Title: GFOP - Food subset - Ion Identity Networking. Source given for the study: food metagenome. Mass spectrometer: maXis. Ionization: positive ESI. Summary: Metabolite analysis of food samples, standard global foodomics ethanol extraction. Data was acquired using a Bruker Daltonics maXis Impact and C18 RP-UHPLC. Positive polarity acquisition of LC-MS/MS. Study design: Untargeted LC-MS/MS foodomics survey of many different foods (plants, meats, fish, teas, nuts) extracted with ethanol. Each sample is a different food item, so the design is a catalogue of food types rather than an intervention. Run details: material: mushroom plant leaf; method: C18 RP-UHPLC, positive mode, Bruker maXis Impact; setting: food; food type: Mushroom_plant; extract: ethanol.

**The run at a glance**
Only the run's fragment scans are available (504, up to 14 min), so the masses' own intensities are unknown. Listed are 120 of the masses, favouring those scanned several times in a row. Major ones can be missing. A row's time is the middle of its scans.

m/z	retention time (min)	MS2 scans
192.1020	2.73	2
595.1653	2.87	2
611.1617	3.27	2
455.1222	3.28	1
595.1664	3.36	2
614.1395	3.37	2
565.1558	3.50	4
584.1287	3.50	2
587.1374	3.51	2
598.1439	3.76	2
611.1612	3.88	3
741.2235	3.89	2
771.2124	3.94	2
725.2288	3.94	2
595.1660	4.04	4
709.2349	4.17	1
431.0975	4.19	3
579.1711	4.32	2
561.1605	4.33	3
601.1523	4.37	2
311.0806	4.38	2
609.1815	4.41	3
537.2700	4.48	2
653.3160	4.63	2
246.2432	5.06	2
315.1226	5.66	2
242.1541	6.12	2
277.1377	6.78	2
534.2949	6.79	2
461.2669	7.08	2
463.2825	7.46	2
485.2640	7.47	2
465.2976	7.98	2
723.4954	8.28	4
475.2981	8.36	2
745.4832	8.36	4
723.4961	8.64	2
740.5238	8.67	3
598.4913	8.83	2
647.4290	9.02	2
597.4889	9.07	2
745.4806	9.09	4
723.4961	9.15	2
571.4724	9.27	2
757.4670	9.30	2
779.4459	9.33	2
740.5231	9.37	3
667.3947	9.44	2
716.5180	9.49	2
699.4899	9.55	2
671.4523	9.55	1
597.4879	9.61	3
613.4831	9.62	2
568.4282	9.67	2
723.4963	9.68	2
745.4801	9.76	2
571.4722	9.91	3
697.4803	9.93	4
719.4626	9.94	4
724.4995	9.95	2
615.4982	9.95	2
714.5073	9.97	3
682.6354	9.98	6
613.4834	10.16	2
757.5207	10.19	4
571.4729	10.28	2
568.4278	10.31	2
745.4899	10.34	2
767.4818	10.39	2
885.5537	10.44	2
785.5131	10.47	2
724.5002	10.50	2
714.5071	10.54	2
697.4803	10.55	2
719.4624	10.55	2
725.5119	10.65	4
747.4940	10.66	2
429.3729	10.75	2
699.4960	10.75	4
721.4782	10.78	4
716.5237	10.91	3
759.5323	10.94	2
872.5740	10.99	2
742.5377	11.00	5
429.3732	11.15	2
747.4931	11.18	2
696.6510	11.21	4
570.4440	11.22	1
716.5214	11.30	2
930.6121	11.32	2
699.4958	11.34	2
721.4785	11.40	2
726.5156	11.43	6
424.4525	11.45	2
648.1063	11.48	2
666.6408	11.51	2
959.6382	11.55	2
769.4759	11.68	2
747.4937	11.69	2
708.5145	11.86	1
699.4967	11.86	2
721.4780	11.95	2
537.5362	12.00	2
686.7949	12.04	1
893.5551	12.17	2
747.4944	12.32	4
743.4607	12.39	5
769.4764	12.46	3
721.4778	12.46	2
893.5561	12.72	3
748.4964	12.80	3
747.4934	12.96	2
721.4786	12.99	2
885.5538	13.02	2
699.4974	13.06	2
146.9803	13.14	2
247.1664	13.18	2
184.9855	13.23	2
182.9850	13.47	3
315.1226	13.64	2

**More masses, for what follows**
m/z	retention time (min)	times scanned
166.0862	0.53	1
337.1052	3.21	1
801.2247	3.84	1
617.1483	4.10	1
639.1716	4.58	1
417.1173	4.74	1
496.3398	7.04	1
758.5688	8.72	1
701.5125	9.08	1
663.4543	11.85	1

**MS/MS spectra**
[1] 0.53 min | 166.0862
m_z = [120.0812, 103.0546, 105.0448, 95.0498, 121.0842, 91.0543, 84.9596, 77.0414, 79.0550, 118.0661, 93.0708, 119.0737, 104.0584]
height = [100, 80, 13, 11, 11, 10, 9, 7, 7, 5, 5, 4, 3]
Phenylalanine, C9H11NO2, [M+H]+, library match (level 2). SMILES NC(Cc1ccccc1)C(=O)O.
Peak assignments:
m/z 79.0550 C6H7+
m/z 91.0543 C7H7+ benzyl/tropylium
m/z 93.0708 C7H9+
m/z 95.0498 C6H7O+
m/z 103.0546 C8H7+
m/z 118.0661 C8H8N+
m/z 120.0812 C8H10N+ phenylalanine immonium

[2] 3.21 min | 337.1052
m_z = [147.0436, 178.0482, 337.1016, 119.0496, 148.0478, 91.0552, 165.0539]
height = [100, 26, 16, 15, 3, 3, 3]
[M+Na]+ of C18H18O5; probably p-Hydroxyphenethyl trans-ferulate, COc1cc(C=CC(=O)OCCc2ccc(O)cc2)ccc1O or a near isomer. A better scan would help confirm this.
Peak assignments:
m/z 119.0496 C8H7O+
m/z 147.0436 C9H7O2+
m/z 337.1016 C18H18NaO5+ precursor
Possible structures for C18H18O5 [M+Na]+ (probability):
12% p-Hydroxyphenethyl trans-ferulate, COc1cc(C=CC(=O)OCCc2ccc(O)cc2)ccc1O
88% none of these

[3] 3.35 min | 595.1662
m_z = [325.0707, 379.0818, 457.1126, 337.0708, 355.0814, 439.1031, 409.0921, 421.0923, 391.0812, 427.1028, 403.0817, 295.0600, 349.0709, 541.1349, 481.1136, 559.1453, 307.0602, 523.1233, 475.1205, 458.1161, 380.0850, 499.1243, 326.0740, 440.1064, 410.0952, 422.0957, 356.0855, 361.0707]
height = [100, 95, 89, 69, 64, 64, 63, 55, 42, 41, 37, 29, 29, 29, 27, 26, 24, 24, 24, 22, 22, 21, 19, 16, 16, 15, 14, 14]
Neutral formula C27H30O15 ([M+H]+); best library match Vicenin 2, SMILES O=c1cc(-c2ccc(O)cc2)oc2c(C3OC(CO)C(O)C(O)C3O)c(O)c(C3OC(CO)C(O)C(O)C3O)c(O)c12. The isomer 5,7-dihydroxy-3-(4-hydroxyphenyl)-6,8-bis[3,4,5-trihydroxy-6-(hydroxymethyl)oxan-2-yl]chromen-4-one (O=c1c(-c2ccc(O)cc2)coc2c(C3OC(CO)C(O)C(O)C3O)c(O)c(C3OC(CO)C(O)C(O)C3O)c(O)c12) fits about as well.
Peak assignments:
m/z 295.0600 C17H11O5+
m/z 307.0602 C18H11O5+
m/z 325.0707 C18H13O6+
m/z 337.0708 C19H13O6+
m/z 355.0814 C19H15O7+
m/z 427.1028 C22H19O9+
m/z 457.1126 C23H21O10+
m/z 481.1136 C25H21O10+
m/z 499.1243 C25H23O11+
m/z 523.1233 C27H23O11+
m/z 541.1349 C27H25O12+
m/z 559.1453 C27H27O13+

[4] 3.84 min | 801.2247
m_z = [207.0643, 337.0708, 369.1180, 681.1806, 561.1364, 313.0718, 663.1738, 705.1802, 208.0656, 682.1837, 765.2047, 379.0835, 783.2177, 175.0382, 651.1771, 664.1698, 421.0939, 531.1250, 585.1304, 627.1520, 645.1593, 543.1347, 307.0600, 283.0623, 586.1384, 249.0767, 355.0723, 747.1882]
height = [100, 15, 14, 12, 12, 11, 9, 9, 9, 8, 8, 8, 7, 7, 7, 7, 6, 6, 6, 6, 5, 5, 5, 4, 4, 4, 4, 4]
Tentatively 2''-O-(6-sinapoylglucosyl)isovitexin, COc1cc(C=CC(=O)OCC2OC(OC3C(c4c(O)cc5oc(-c6ccc(O)cc6)cc(=O)c5c4O)OC(CO)C(O)C3O)C(O)C(O)C2O)cc(OC)c1O or a related isomer (C38H40O19, [M+H]+).
Peak assignments:
m/z 175.0382 C10H7O3+
m/z 207.0643 C11H11O4+
m/z 249.0767 C13H13O5+
m/z 307.0600 C18H11O5+
m/z 337.0708 C19H13O6+
m/z 369.1180 C17H21O9+
m/z 543.1347 C23H27O15+
m/z 585.1304 C21H29O19+
m/z 651.1771 C26H35O19+
m/z 681.1806 C34H33O15+
m/z 705.1802 C36H33O15+
m/z 765.2047 C38H37O17+

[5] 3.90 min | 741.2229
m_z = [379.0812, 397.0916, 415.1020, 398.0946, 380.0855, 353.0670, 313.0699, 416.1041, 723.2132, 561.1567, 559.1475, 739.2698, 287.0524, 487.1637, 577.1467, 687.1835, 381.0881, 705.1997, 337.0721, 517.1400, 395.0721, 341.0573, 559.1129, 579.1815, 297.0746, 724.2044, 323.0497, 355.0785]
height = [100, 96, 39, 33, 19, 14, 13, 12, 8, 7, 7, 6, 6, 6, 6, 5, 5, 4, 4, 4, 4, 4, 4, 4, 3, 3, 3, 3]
Tentatively CC1OC(OC2C(c3c(OC4OC(CO)C(O)C(O)C4O)cc4oc(-c5ccc(O)cc5)cc(=O)c4c3O)OC(CO)C(O)C2O)C(O)C(O)C1O or a related isomer (C33H40O19, [M+H]+). Likely class: Flavonoids.
Peak assignments:
m/z 313.0699 C17H13O6+
m/z 379.0812 C21H15O7+
m/z 397.0916 C21H17O8+
m/z 415.1020 C21H19O9+
m/z 723.2132 C33H39O18+

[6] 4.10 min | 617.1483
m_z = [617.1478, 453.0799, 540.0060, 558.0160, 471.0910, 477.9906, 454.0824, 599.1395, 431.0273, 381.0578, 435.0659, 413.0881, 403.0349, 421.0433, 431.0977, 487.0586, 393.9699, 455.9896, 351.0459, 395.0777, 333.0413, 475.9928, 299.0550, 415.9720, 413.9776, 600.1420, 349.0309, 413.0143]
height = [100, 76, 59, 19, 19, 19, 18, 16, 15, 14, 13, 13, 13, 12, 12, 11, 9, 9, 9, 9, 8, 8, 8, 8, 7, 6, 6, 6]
Tentatively Orientin 2''-O-rhamnoside, CC1OC(OC2C(c3c(O)cc(O)c4c(=O)cc(-c5ccc(O)c(O)c5)oc34)OC(CO)C(O)C2O)C(O)C(O)C1O or a related isomer (C27H30O15, [M+Na]+).

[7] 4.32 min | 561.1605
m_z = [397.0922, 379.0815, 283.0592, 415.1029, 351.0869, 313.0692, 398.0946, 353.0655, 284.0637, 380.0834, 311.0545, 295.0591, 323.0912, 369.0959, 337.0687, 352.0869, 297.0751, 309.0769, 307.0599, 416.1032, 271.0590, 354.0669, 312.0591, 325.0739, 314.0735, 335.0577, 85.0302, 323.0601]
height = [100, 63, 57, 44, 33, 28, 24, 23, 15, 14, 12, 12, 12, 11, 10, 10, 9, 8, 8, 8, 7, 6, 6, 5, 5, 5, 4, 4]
cassiaoccidentalin A, CC1OC(c2c(O)cc3oc(-c4ccc(O)cc4)cc(=O)c3c2O)C(OC2OC(C)C(O)C(O)C2O)C(=O)C1O or a close isomer (C27H28O13, [M+H]+).
Peak assignments:
m/z 283.0592 C16H11O5+
m/z 295.0591 C17H11O5+
m/z 297.0751 C17H13O5+
m/z 307.0599 C18H11O5+
m/z 311.0545 C17H11O6+
m/z 323.0601 C11H15O11+
m/z 323.0912 C19H15O5+
m/z 351.0869 C20H15O6+
m/z 353.0655 C19H13O7+
m/z 369.0959 C20H17O7+
m/z 379.0815 C21H15O7+
m/z 397.0922 C21H17O8+
m/z 415.1029 C21H19O9+
Possible structures for C27H28O13 [M+H]+ (probability):
17% cassiaoccidentalin A, CC1OC(c2c(O)cc3oc(-c4ccc(O)cc4)cc(=O)c3c2O)C(OC2OC(C)C(O)C(O)C2O)C(=O)C1O
4% CC1OC(c2c(O)cc(O)c3c(=O)cc(-c4ccc(O)cc4)oc23)C(OC2OC(C)C(O)C(O)C2O)C(=O)C1O
79% none of these

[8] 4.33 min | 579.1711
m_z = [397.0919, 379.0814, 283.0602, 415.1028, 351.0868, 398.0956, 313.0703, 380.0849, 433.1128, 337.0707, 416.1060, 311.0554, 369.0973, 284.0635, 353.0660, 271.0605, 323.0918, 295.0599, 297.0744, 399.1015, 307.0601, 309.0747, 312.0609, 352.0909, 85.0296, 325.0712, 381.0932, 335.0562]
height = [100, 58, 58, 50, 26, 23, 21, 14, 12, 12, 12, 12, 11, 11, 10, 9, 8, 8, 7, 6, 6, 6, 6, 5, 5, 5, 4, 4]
[M+H]+ of C27H30O14; probably isovitexin 2''-O-rhamnoside, CC1OC(OC2C(c3c(O)cc4oc(-c5ccc(O)cc5)cc(=O)c4c3O)OC(CO)C(O)C2O)C(O)C(O)C1O or a near isomer.
Peak assignments:
m/z 271.0605 C15H11O5+
m/z 283.0602 C16H11O5+
m/z 295.0599 C17H11O5+
m/z 307.0601 C18H11O5+
m/z 311.0554 C17H11O6+
m/z 313.0703 C17H13O6+
m/z 323.0918 C19H15O5+
m/z 325.0712 C18H13O6+
m/z 337.0707 C19H13O6+
m/z 351.0868 C20H15O6+
m/z 353.0660 C19H13O7+
m/z 369.0973 C20H17O7+
m/z 397.0919 C21H17O8+
m/z 415.1028 C21H19O9+
m/z 433.1128 C21H21O10+

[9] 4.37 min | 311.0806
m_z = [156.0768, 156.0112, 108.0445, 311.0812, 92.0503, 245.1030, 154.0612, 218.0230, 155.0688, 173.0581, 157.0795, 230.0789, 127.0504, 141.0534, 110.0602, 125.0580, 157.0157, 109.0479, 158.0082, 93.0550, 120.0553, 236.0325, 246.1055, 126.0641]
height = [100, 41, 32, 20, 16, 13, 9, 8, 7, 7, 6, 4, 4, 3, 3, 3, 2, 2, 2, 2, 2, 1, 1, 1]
[M+H]+ of C12H14N4O4S, probably Sulfadimethoxine, COc1cc(NS(=O)(=O)c2ccc(N)cc2)nc(OC)n1.
Peak assignments:
m/z 92.0503 C6H6N+
m/z 108.0445 C6H6NO+
m/z 154.0612 C6H8N3O2+
m/z 156.0112 C6H6NO2S+
m/z 156.0768 C6H10N3O2+
m/z 218.0230 C6H8N3O4S+
m/z 245.1030 C12H13N4O2+
m/z 311.0812 C12H15N4O4S+ precursor
Possible structures for C12H14N4O4S [M+H]+ (probability):
79% Sulfadimethoxine, COc1cc(NS(=O)(=O)c2ccc(N)cc2)nc(OC)n1
9% sulphamoprine, COc1cc(OC)nc(NS(=O)(=O)c2ccc(N)cc2)n1
5% Sulfadoxine, COc1ncnc(NS(=O)(=O)c2ccc(N)cc2)c1OC
7% none of these

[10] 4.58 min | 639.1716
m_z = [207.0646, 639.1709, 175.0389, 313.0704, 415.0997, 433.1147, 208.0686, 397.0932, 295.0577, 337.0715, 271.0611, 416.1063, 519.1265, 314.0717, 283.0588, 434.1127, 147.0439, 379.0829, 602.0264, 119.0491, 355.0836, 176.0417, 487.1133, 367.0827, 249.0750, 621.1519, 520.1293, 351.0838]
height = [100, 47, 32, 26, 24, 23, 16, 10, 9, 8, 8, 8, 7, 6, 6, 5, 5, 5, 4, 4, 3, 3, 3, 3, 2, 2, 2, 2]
Tentatively COc1cc(C=CC(=O)OC2C(c3c(O)cc4oc(-c5ccc(O)cc5)cc(=O)c4c3O)OC(CO)C(O)C2O)cc(OC)c1O or a related isomer (C32H30O14, [M+H]+).
Peak assignments:
m/z 147.0439 C9H7O2+
m/z 175.0389 C10H7O3+
m/z 207.0646 C11H11O4+
m/z 313.0704 C17H13O6+
m/z 337.0715 C19H13O6+
m/z 639.1709 C32H31O14+ precursor
Possible structures for C32H30O14 [M+H]+ (probability):
35% COc1cc(C=CC(=O)OC2C(c3c(O)cc4oc(-c5ccc(O)cc5)cc(=O)c4c3O)OC(CO)C(O)C2O)cc(OC)c1O
4% COc1cc(C=CC(=O)Oc2cc3oc(-c4ccc(O)cc4)cc(=O)c3c(O)c2C2OC(CO)C(O)C(O)C2O)cc(OC)c1O
3% COc1cc(C=CC(=O)OCC2OC(c3c(O)cc4oc(-c5ccc(O)cc5)cc(=O)c4c3O)C(O)C(O)C2O)cc(OC)c1O (in silico)
58% none of these

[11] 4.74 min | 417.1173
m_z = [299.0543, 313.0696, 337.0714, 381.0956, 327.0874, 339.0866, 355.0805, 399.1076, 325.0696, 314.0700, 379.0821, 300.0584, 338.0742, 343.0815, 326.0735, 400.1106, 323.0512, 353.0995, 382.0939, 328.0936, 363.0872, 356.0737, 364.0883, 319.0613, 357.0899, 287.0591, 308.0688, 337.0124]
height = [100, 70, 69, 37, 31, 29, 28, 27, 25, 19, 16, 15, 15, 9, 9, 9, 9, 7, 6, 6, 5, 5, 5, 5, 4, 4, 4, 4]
Tentatively CC1OC(c2c(O)cc(O)c3c(=O)cc(-c4ccc(O)c(O)c4)oc23)CC(O)C1O or a related isomer (C21H20O9, [M+H]+).
Peak assignments:
m/z 299.0543 C16H11O6+
m/z 337.0714 C19H13O6+
m/z 339.0866 C19H15O6+
m/z 343.0815 C18H15O7+
m/z 355.0805 C19H15O7+
m/z 363.0872 C21H15O6+
m/z 399.1076 C21H19O8+
Possible structures for C21H20O9 [M+H]+ (probability):
13% CC1OC(c2c(O)cc(O)c3c(=O)cc(-c4ccc(O)c(O)c4)oc23)CC(O)C1O
4% CC1OC(c2c(O)cc3oc(-c4ccc(O)c(O)c4)cc(=O)c3c2O)CC(O)C1O
83% none of these

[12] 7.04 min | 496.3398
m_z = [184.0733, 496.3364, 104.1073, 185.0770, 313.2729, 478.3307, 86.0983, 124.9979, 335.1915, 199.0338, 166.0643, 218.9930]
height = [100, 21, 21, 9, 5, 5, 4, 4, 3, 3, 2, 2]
Fragments are those of a lysophosphatidylcholine. Mass fits LPC 16:0, C24H50NO7P, as [M+H]+.
Peak assignments:
m/z 104.1073 C5H14NO+
m/z 184.0733 C5H15NO4P+
m/z 313.2729 C19H37O3+
m/z 496.3364 C24H51NO7P+ precursor

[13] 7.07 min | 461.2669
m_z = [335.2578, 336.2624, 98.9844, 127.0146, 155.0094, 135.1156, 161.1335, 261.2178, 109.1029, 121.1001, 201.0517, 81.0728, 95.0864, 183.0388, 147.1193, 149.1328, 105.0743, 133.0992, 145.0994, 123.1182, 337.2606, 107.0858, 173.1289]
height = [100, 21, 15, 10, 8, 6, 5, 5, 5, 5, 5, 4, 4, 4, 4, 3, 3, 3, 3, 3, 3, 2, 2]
Tentatively CCC=CCC=CCC=CCCCCCCCC(=O)OCC(O)COP(=O)(O)OCC or a related isomer (C23H41O7P, [M+H]+). A better scan would help confirm this.
Peak assignments:
m/z 95.0864 C7H11+
m/z 98.9844 H4O4P+
m/z 127.0146 C2H8O4P+
m/z 201.0517 C5H14O6P+
m/z 335.2578 C21H35O3+
Possible structures for C23H41O7P [M+H]+ (probability):
39% CCC=CCC=CCC=CCCCCCCCC(=O)OCC(O)COP(=O)(O)OCC
3% CCC=CCC=CCC=CCCCCCCCC(=O)OC(CO)COP(=O)(O)OCC (in silico)
58% none of these

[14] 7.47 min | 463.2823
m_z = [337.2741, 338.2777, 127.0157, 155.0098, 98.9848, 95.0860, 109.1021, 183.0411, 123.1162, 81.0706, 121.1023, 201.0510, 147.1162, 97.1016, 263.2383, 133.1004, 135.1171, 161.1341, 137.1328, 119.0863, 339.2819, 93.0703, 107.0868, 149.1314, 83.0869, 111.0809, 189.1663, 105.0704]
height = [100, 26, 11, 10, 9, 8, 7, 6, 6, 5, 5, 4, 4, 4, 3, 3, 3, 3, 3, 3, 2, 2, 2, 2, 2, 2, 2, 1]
Tentatively CCCCCC=CCC=CCCCCCCCC(=O)OCC(O)COP(=O)(O)OCC or a related isomer (C23H43O7P, [M+H]+).
Peak assignments:
m/z 81.0706 C6H9+
m/z 95.0860 C7H11+
m/z 98.9848 H4O4P+
m/z 109.1021 C8H13+
m/z 123.1162 C9H15+
m/z 127.0157 C2H8O4P+
m/z 155.0098 C3H8O5P+
m/z 183.0411 C5H12O5P+
m/z 337.2741 C21H37O3+
Possible structures for C23H43O7P [M+H]+ (probability):
41% CCCCCC=CCC=CCCCCCCCC(=O)OCC(O)COP(=O)(O)OCC
5% CCCCCC=CCC=CCCCCCCCC(=O)OC(CO)COP(=O)(O)OCC (in silico)
54% none of these

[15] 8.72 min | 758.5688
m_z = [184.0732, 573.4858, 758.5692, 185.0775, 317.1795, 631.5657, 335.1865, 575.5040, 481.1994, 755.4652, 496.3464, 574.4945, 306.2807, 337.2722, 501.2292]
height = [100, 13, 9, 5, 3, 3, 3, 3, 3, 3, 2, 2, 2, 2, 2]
PC 34:2, C42H80NO8P, [M+H]+; phosphatidylcholine by its class-specific fragments.
Peak assignments:
m/z 184.0732 C5H15NO4P+
m/z 758.5692 C42H81NO8P+ precursor

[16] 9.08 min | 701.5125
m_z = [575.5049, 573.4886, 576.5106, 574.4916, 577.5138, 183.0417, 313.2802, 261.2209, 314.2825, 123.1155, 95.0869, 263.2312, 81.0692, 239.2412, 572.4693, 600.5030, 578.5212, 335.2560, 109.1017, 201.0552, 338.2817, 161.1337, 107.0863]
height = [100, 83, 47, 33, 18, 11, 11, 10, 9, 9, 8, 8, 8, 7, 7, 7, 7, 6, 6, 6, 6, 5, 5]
Tentatively 1-palmitoyl-2-linoleoyl-glycero-3-phosphoethanol, CCCCCC=CCC=CCCCCCCCC(=O)OC(COC(=O)CCCCCCCCCCCCCCC)COP(=O)(O)OCC or a related isomer (C39H73O8P, [M+H]+).
Peak assignments:
m/z 81.0692 C6H9+
m/z 107.0863 C8H11+
m/z 109.1017 C8H13+
m/z 183.0417 C5H12O5P+
m/z 201.0552 C12H9O3+
m/z 261.2209 C18H29O+
m/z 573.4886 C37H65O4+
m/z 575.5049 C37H67O4+

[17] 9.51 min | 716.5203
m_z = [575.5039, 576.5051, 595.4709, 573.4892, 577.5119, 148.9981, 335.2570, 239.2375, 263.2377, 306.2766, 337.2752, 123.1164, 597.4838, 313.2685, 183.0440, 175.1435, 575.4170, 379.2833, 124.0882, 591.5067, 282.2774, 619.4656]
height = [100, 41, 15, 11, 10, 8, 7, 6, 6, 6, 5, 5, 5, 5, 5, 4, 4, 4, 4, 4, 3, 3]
Lipid: PE 34:2 (C39H74NO8P, [M+H]+).
Peak assignments:
m/z 123.1164 C9H15+
m/z 183.0440 C12H7O2+
m/z 239.2375 C16H31O+
m/z 263.2377 C18H31O+
m/z 379.2833 C23H39O4+
m/z 573.4892 C37H65O4+
m/z 575.5039 C37H67O4+
m/z 595.4709 C32H68O7P+
m/z 597.4838 C32H70O7P+

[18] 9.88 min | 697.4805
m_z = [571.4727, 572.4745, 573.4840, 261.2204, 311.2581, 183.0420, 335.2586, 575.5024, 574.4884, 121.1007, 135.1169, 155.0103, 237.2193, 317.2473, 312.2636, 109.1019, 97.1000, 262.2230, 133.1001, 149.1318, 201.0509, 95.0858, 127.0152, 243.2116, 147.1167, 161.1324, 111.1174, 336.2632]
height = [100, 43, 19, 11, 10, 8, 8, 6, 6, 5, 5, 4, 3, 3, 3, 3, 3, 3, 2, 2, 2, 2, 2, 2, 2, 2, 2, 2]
Tentatively CCC=CCC=CCC=CCCCCCCCC(=O)OC(COC(=O)CCCCCCCC=CCCCCCC)COP(=O)(O)OCC or a related isomer (C39H69O8P, [M+H]+).
Peak assignments:
m/z 121.1007 C9H13+
m/z 135.1169 C10H15+
m/z 183.0420 C5H12O5P+
m/z 261.2204 C18H29O+
m/z 311.2581 C19H35O3+
m/z 335.2586 C21H35O3+
m/z 571.4727 C37H63O4+
m/z 575.5024 C37H67O4+
Possible structures for C39H69O8P [M+H]+ (probability):
25% CCC=CCC=CCC=CCCCCCCCC(=O)OC(COC(=O)CCCCCCCC=CCCCCCC)COP(=O)(O)OCC
5% CCC=CCC=CCC=CCCCCCCCC(=O)OCC(COP(=O)(O)OCC)OC(=O)CCCCCCCC=CCCCCCC (in silico)
70% none of these

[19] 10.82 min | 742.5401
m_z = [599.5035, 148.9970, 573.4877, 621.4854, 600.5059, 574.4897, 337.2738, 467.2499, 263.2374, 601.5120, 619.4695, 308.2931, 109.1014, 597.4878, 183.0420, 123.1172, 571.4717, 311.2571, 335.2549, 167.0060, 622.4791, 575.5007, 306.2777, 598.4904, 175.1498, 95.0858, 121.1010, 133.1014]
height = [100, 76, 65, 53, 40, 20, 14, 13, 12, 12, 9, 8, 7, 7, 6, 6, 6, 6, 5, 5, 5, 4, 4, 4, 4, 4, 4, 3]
Tentatively CCCCCC=CCC=CCCCCCCCC(=O)OCC(COP(=O)(O)OCC)OC(=O)CCCCCCCC=CCC=CCCCCC or a related isomer (C41H73O8P, [M+NH4]+).
Peak assignments:
m/z 109.1014 C8H13+
m/z 123.1172 C9H15+
m/z 183.0420 C5H12O5P+
m/z 263.2374 C18H31O+
m/z 311.2571 C19H35O3+
m/z 337.2738 C21H37O3+
m/z 571.4717 C37H63O4+
m/z 573.4877 C37H65O4+
m/z 597.4878 C39H65O4+
m/z 599.5035 C39H67O4+
m/z 619.4695 C34H68O7P+
m/z 621.4854 C34H70O7P+
m/z 622.4791 C33H69NO7P+

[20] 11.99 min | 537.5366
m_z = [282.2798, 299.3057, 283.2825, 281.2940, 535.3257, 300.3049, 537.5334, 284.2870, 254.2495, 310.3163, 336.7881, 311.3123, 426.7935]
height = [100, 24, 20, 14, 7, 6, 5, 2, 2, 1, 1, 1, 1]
Tentatively N-[2-(hexadecanoylamino)ethyl]hexadecanamide, CCCCCCCCCCCCCCCC(=O)NCCNC(=O)CCCCCCCCCCCCCCC or a related isomer (C34H68N2O2, [M+H]+).
Peak assignments:
m/z 282.2798 C18H36NO+
m/z 299.3057 C18H39N2O+
m/z 537.5334 C34H69N2O2+ precursor

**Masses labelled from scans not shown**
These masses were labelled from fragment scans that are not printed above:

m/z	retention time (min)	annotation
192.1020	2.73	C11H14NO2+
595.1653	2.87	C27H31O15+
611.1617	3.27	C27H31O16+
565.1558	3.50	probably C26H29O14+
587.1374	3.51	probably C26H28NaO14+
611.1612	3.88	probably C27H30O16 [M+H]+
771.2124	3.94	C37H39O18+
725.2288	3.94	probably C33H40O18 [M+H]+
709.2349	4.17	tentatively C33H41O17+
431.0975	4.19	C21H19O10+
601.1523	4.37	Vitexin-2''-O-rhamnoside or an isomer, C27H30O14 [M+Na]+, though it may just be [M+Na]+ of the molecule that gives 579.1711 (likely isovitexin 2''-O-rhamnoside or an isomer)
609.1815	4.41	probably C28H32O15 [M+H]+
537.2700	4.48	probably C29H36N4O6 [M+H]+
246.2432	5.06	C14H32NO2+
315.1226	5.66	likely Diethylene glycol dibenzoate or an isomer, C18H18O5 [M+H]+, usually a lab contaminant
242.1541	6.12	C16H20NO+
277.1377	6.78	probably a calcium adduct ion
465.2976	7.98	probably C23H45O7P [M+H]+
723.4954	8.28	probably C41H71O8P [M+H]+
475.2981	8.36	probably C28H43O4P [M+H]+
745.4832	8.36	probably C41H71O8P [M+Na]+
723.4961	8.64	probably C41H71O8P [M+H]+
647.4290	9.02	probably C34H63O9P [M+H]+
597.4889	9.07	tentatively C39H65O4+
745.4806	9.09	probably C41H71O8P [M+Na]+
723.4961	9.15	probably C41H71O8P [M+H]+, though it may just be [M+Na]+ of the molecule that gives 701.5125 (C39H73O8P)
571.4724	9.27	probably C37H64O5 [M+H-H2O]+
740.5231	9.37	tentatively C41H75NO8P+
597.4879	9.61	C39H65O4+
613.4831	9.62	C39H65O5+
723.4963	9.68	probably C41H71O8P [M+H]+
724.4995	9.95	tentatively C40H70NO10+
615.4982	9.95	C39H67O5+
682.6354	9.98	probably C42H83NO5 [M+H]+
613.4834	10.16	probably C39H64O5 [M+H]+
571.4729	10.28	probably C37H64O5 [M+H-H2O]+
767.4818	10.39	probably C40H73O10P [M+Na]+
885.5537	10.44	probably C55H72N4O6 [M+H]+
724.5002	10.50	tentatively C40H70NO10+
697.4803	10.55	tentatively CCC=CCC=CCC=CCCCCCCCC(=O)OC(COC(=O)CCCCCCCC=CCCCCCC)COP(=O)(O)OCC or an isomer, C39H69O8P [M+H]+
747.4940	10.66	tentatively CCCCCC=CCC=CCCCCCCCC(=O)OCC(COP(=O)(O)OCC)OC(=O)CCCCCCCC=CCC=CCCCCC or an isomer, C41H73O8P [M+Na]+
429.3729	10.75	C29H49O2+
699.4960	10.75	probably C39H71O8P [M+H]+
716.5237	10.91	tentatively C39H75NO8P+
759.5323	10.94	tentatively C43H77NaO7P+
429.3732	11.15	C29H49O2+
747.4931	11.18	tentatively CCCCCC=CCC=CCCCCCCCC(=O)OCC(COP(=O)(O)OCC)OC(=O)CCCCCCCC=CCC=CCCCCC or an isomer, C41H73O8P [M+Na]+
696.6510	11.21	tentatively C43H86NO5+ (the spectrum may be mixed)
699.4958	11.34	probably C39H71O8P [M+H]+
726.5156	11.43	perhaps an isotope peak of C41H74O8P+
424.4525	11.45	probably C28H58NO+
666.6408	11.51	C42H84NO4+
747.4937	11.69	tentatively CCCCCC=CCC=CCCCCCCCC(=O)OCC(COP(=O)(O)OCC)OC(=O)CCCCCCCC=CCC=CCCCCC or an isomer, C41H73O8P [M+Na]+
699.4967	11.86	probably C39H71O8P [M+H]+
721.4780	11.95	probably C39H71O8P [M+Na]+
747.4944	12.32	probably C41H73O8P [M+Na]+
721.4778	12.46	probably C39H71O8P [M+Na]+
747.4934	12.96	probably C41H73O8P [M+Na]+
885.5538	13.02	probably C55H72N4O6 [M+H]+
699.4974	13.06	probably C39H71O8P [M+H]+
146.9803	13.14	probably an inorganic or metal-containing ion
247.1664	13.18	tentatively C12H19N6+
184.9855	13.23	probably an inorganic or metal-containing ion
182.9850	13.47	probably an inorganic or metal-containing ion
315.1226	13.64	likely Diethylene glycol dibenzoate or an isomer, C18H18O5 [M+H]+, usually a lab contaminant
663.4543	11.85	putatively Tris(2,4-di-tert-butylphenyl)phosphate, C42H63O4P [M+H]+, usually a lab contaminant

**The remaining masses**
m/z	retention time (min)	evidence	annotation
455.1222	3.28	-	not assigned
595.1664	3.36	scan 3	putatively Vicenin 2 or an isomer, C27H30O15 [M+H]+
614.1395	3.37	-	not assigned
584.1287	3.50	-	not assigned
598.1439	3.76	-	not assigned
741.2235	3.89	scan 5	tentatively CC1OC(OC2C(c3c(OC4OC(CO)C(O)C(O)C4O)cc4oc(-c5ccc(O)cc5)cc(=O)c4c3O)OC(CO)C(O)C2O)C(O)C(O)C1O or an isomer, C33H40O19 [M+H]+
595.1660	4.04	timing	probably [M+H]+ of the molecule that gives 617.1483 (tentatively Orientin 2''-O-rhamnoside or an isomer)
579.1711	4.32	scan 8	likely isovitexin 2''-O-rhamnoside or an isomer, C27H30O14 [M+H]+
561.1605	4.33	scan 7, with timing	cassiaoccidentalin A or an isomer, C27H28O13 [M+H]+, though it may just be [M+H-H2O]+ of the molecule that gives 579.1711 (likely isovitexin 2''-O-rhamnoside or an isomer)
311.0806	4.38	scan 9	likely Sulfadimethoxine, C12H14N4O4S [M+H]+, often an added standard
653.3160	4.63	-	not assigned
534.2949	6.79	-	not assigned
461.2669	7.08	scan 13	tentatively CCC=CCC=CCC=CCCCCCCCC(=O)OCC(O)COP(=O)(O)OCC or an isomer, C23H41O7P [M+H]+
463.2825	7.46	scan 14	tentatively CCCCCC=CCC=CCCCCCCCC(=O)OCC(O)COP(=O)(O)OCC or an isomer, C23H43O7P [M+H]+
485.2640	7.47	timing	probably [M+Na]+ of the molecule that gives 463.2825 (tentatively CCCCCC=CCC=CCCCCCCCC(=O)OCC(O)COP(=O)(O)OCC or an isomer)
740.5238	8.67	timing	probably [M+NH4]+ of the molecule that gives 723.4961 (C41H71O8P)
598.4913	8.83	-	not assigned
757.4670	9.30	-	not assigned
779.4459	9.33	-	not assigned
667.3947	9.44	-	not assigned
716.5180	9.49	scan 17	PE 34:2, C39H74NO8P [M+H]+
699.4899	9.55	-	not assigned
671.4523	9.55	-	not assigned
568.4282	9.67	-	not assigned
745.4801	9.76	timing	probably [M+Na]+ of the molecule that gives 723.4963 (C41H71O8P)
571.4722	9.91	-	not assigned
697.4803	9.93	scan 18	tentatively CCC=CCC=CCC=CCCCCCCCC(=O)OC(COC(=O)CCCCCCCC=CCCCCCC)COP(=O)(O)OCC or an isomer, C39H69O8P [M+H]+
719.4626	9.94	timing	probably [M+Na]+ of the molecule that gives 697.4803 (C39H69O8P)
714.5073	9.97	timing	probably [M+NH4]+ of the molecule that gives 697.4803 (C39H69O8P)
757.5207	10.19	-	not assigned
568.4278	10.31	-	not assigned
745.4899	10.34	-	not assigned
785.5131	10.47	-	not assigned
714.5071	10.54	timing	probably [M+NH4]+ of the molecule that gives 697.4803 (C39H69O8P)
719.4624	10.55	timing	probably [M+Na]+ of the molecule that gives 697.4803 (C39H69O8P)
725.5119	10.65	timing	probably [M+H]+ of the molecule that gives 747.4940 (C41H73O8P)
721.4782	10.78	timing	probably [M+Na]+ of the molecule that gives 699.4960 (C39H71O8P)
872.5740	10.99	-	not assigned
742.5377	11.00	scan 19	tentatively CCCCCC=CCC=CCCCCCCCC(=O)OCC(COP(=O)(O)OCC)OC(=O)CCCCCCCC=CCC=CCCCCC or an isomer, C41H73O8P [M+NH4]+
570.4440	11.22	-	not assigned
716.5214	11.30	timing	probably [M+NH4]+ of the molecule that gives 699.4958 (C39H71O8P)
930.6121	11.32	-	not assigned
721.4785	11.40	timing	probably [M+Na]+ of the molecule that gives 699.4958 (C39H71O8P)
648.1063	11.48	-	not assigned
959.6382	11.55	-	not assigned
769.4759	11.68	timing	probably [M+2Na-H]+ of the molecule that gives 747.4937 (C41H73O8P)
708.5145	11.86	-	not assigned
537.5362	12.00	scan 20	tentatively N-[2-(hexadecanoylamino)ethyl]hexadecanamide or an isomer, C34H68N2O2 [M+H]+, usually a lab contaminant
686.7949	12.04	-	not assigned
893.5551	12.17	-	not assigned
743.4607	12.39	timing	probably [M+2Na-H]+ of the molecule that gives 721.4778 (C39H71O8P)
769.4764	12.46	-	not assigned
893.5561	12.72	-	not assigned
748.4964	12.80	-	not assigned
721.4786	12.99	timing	probably [M+Na]+ of the molecule that gives 699.4974 (C39H71O8P)
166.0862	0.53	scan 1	putatively Phenylalanine, C9H11NO2 [M+H]+
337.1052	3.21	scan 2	likely p-Hydroxyphenethyl trans-ferulate or an isomer, C18H18O5 [M+Na]+
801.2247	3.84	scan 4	tentatively 2''-O-(6-sinapoylglucosyl)isovitexin or an isomer, C38H40O19 [M+H]+
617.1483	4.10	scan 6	tentatively Orientin 2''-O-rhamnoside or an isomer, C27H30O15 [M+Na]+
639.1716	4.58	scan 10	tentatively COc1cc(C=CC(=O)OC2C(c3c(O)cc4oc(-c5ccc(O)cc5)cc(=O)c4c3O)OC(CO)C(O)C2O)cc(OC)c1O or an isomer, C32H30O14 [M+H]+
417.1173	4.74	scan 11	tentatively CC1OC(c2c(O)cc(O)c3c(=O)cc(-c4ccc(O)c(O)c4)oc23)CC(O)C1O or an isomer, C21H20O9 [M+H]+
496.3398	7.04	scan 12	LPC 16:0, C24H50NO7P [M+H]+
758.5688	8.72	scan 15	PC 34:2, C42H80NO8P [M+H]+
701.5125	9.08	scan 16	tentatively 1-palmitoyl-2-linoleoyl-glycero-3-phosphoethanol or an isomer, C39H73O8P [M+H]+

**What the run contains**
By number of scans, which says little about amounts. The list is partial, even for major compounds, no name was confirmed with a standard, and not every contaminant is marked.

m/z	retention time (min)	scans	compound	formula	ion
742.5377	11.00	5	tentatively CCCCCC=CCC=CCCCCCCCC(=O)OCC(COP(=O)(O)OCC)OC(=O)CCCCCCCC=CCC=CCCCCC or an isomer	C41H73O8P	[M+NH4]+
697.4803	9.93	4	tentatively CCC=CCC=CCC=CCCCCCCCC(=O)OC(COC(=O)CCCCCCCC=CCCCCCC)COP(=O)(O)OCC or an isomer	C39H69O8P	[M+H]+
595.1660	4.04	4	tentatively Orientin 2''-O-rhamnoside or an isomer	C27H30O15	probably [M+H]+
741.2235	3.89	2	tentatively CC1OC(OC2C(c3c(OC4OC(CO)C(O)C(O)C4O)cc4oc(-c5ccc(O)cc5)cc(=O)c4c3O)OC(CO)C(O)C2O)C(O)C(O)C1O or an isomer	C33H40O19	[M+H]+
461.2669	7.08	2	tentatively CCC=CCC=CCC=CCCCCCCCC(=O)OCC(O)COP(=O)(O)OCC or an isomer	C23H41O7P	[M+H]+
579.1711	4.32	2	likely isovitexin 2''-O-rhamnoside or an isomer	C27H30O14	[M+H]+
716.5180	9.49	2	PE 34:2	C39H74NO8P	[M+H]+
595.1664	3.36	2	putatively Vicenin 2 or an isomer	C27H30O15	[M+H]+
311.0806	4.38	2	likely Sulfadimethoxine, often an added standard	C12H14N4O4S	[M+H]+
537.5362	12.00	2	tentatively N-[2-(hexadecanoylamino)ethyl]hexadecanamide or an isomer, usually a lab contaminant	C34H68N2O2	[M+H]+
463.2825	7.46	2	tentatively CCCCCC=CCC=CCCCCCCCC(=O)OCC(O)COP(=O)(O)OCC or an isomer	C23H43O7P	[M+H]+
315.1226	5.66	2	likely Diethylene glycol dibenzoate or an isomer, usually a lab contaminant	C18H18O5	[M+H]+
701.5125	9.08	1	tentatively 1-palmitoyl-2-linoleoyl-glycero-3-phosphoethanol or an isomer	C39H73O8P	[M+H]+
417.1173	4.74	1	tentatively CC1OC(c2c(O)cc(O)c3c(=O)cc(-c4ccc(O)c(O)c4)oc23)CC(O)C1O or an isomer	C21H20O9	[M+H]+
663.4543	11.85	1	putatively Tris(2,4-di-tert-butylphenyl)phosphate, usually a lab contaminant	C42H63O4P	[M+H]+
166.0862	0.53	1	putatively Phenylalanine	C9H11NO2	[M+H]+
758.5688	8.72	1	PC 34:2	C42H80NO8P	[M+H]+
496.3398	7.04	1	LPC 16:0	C24H50NO7P	[M+H]+
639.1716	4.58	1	tentatively COc1cc(C=CC(=O)OC2C(c3c(O)cc4oc(-c5ccc(O)cc5)cc(=O)c4c3O)OC(CO)C(O)C2O)cc(OC)c1O or an isomer	C32H30O14	[M+H]+
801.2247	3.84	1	tentatively 2''-O-(6-sinapoylglucosyl)isovitexin or an isomer	C38H40O19	[M+H]+
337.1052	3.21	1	likely p-Hydroxyphenethyl trans-ferulate or an isomer	C18H18O5	[M+Na]+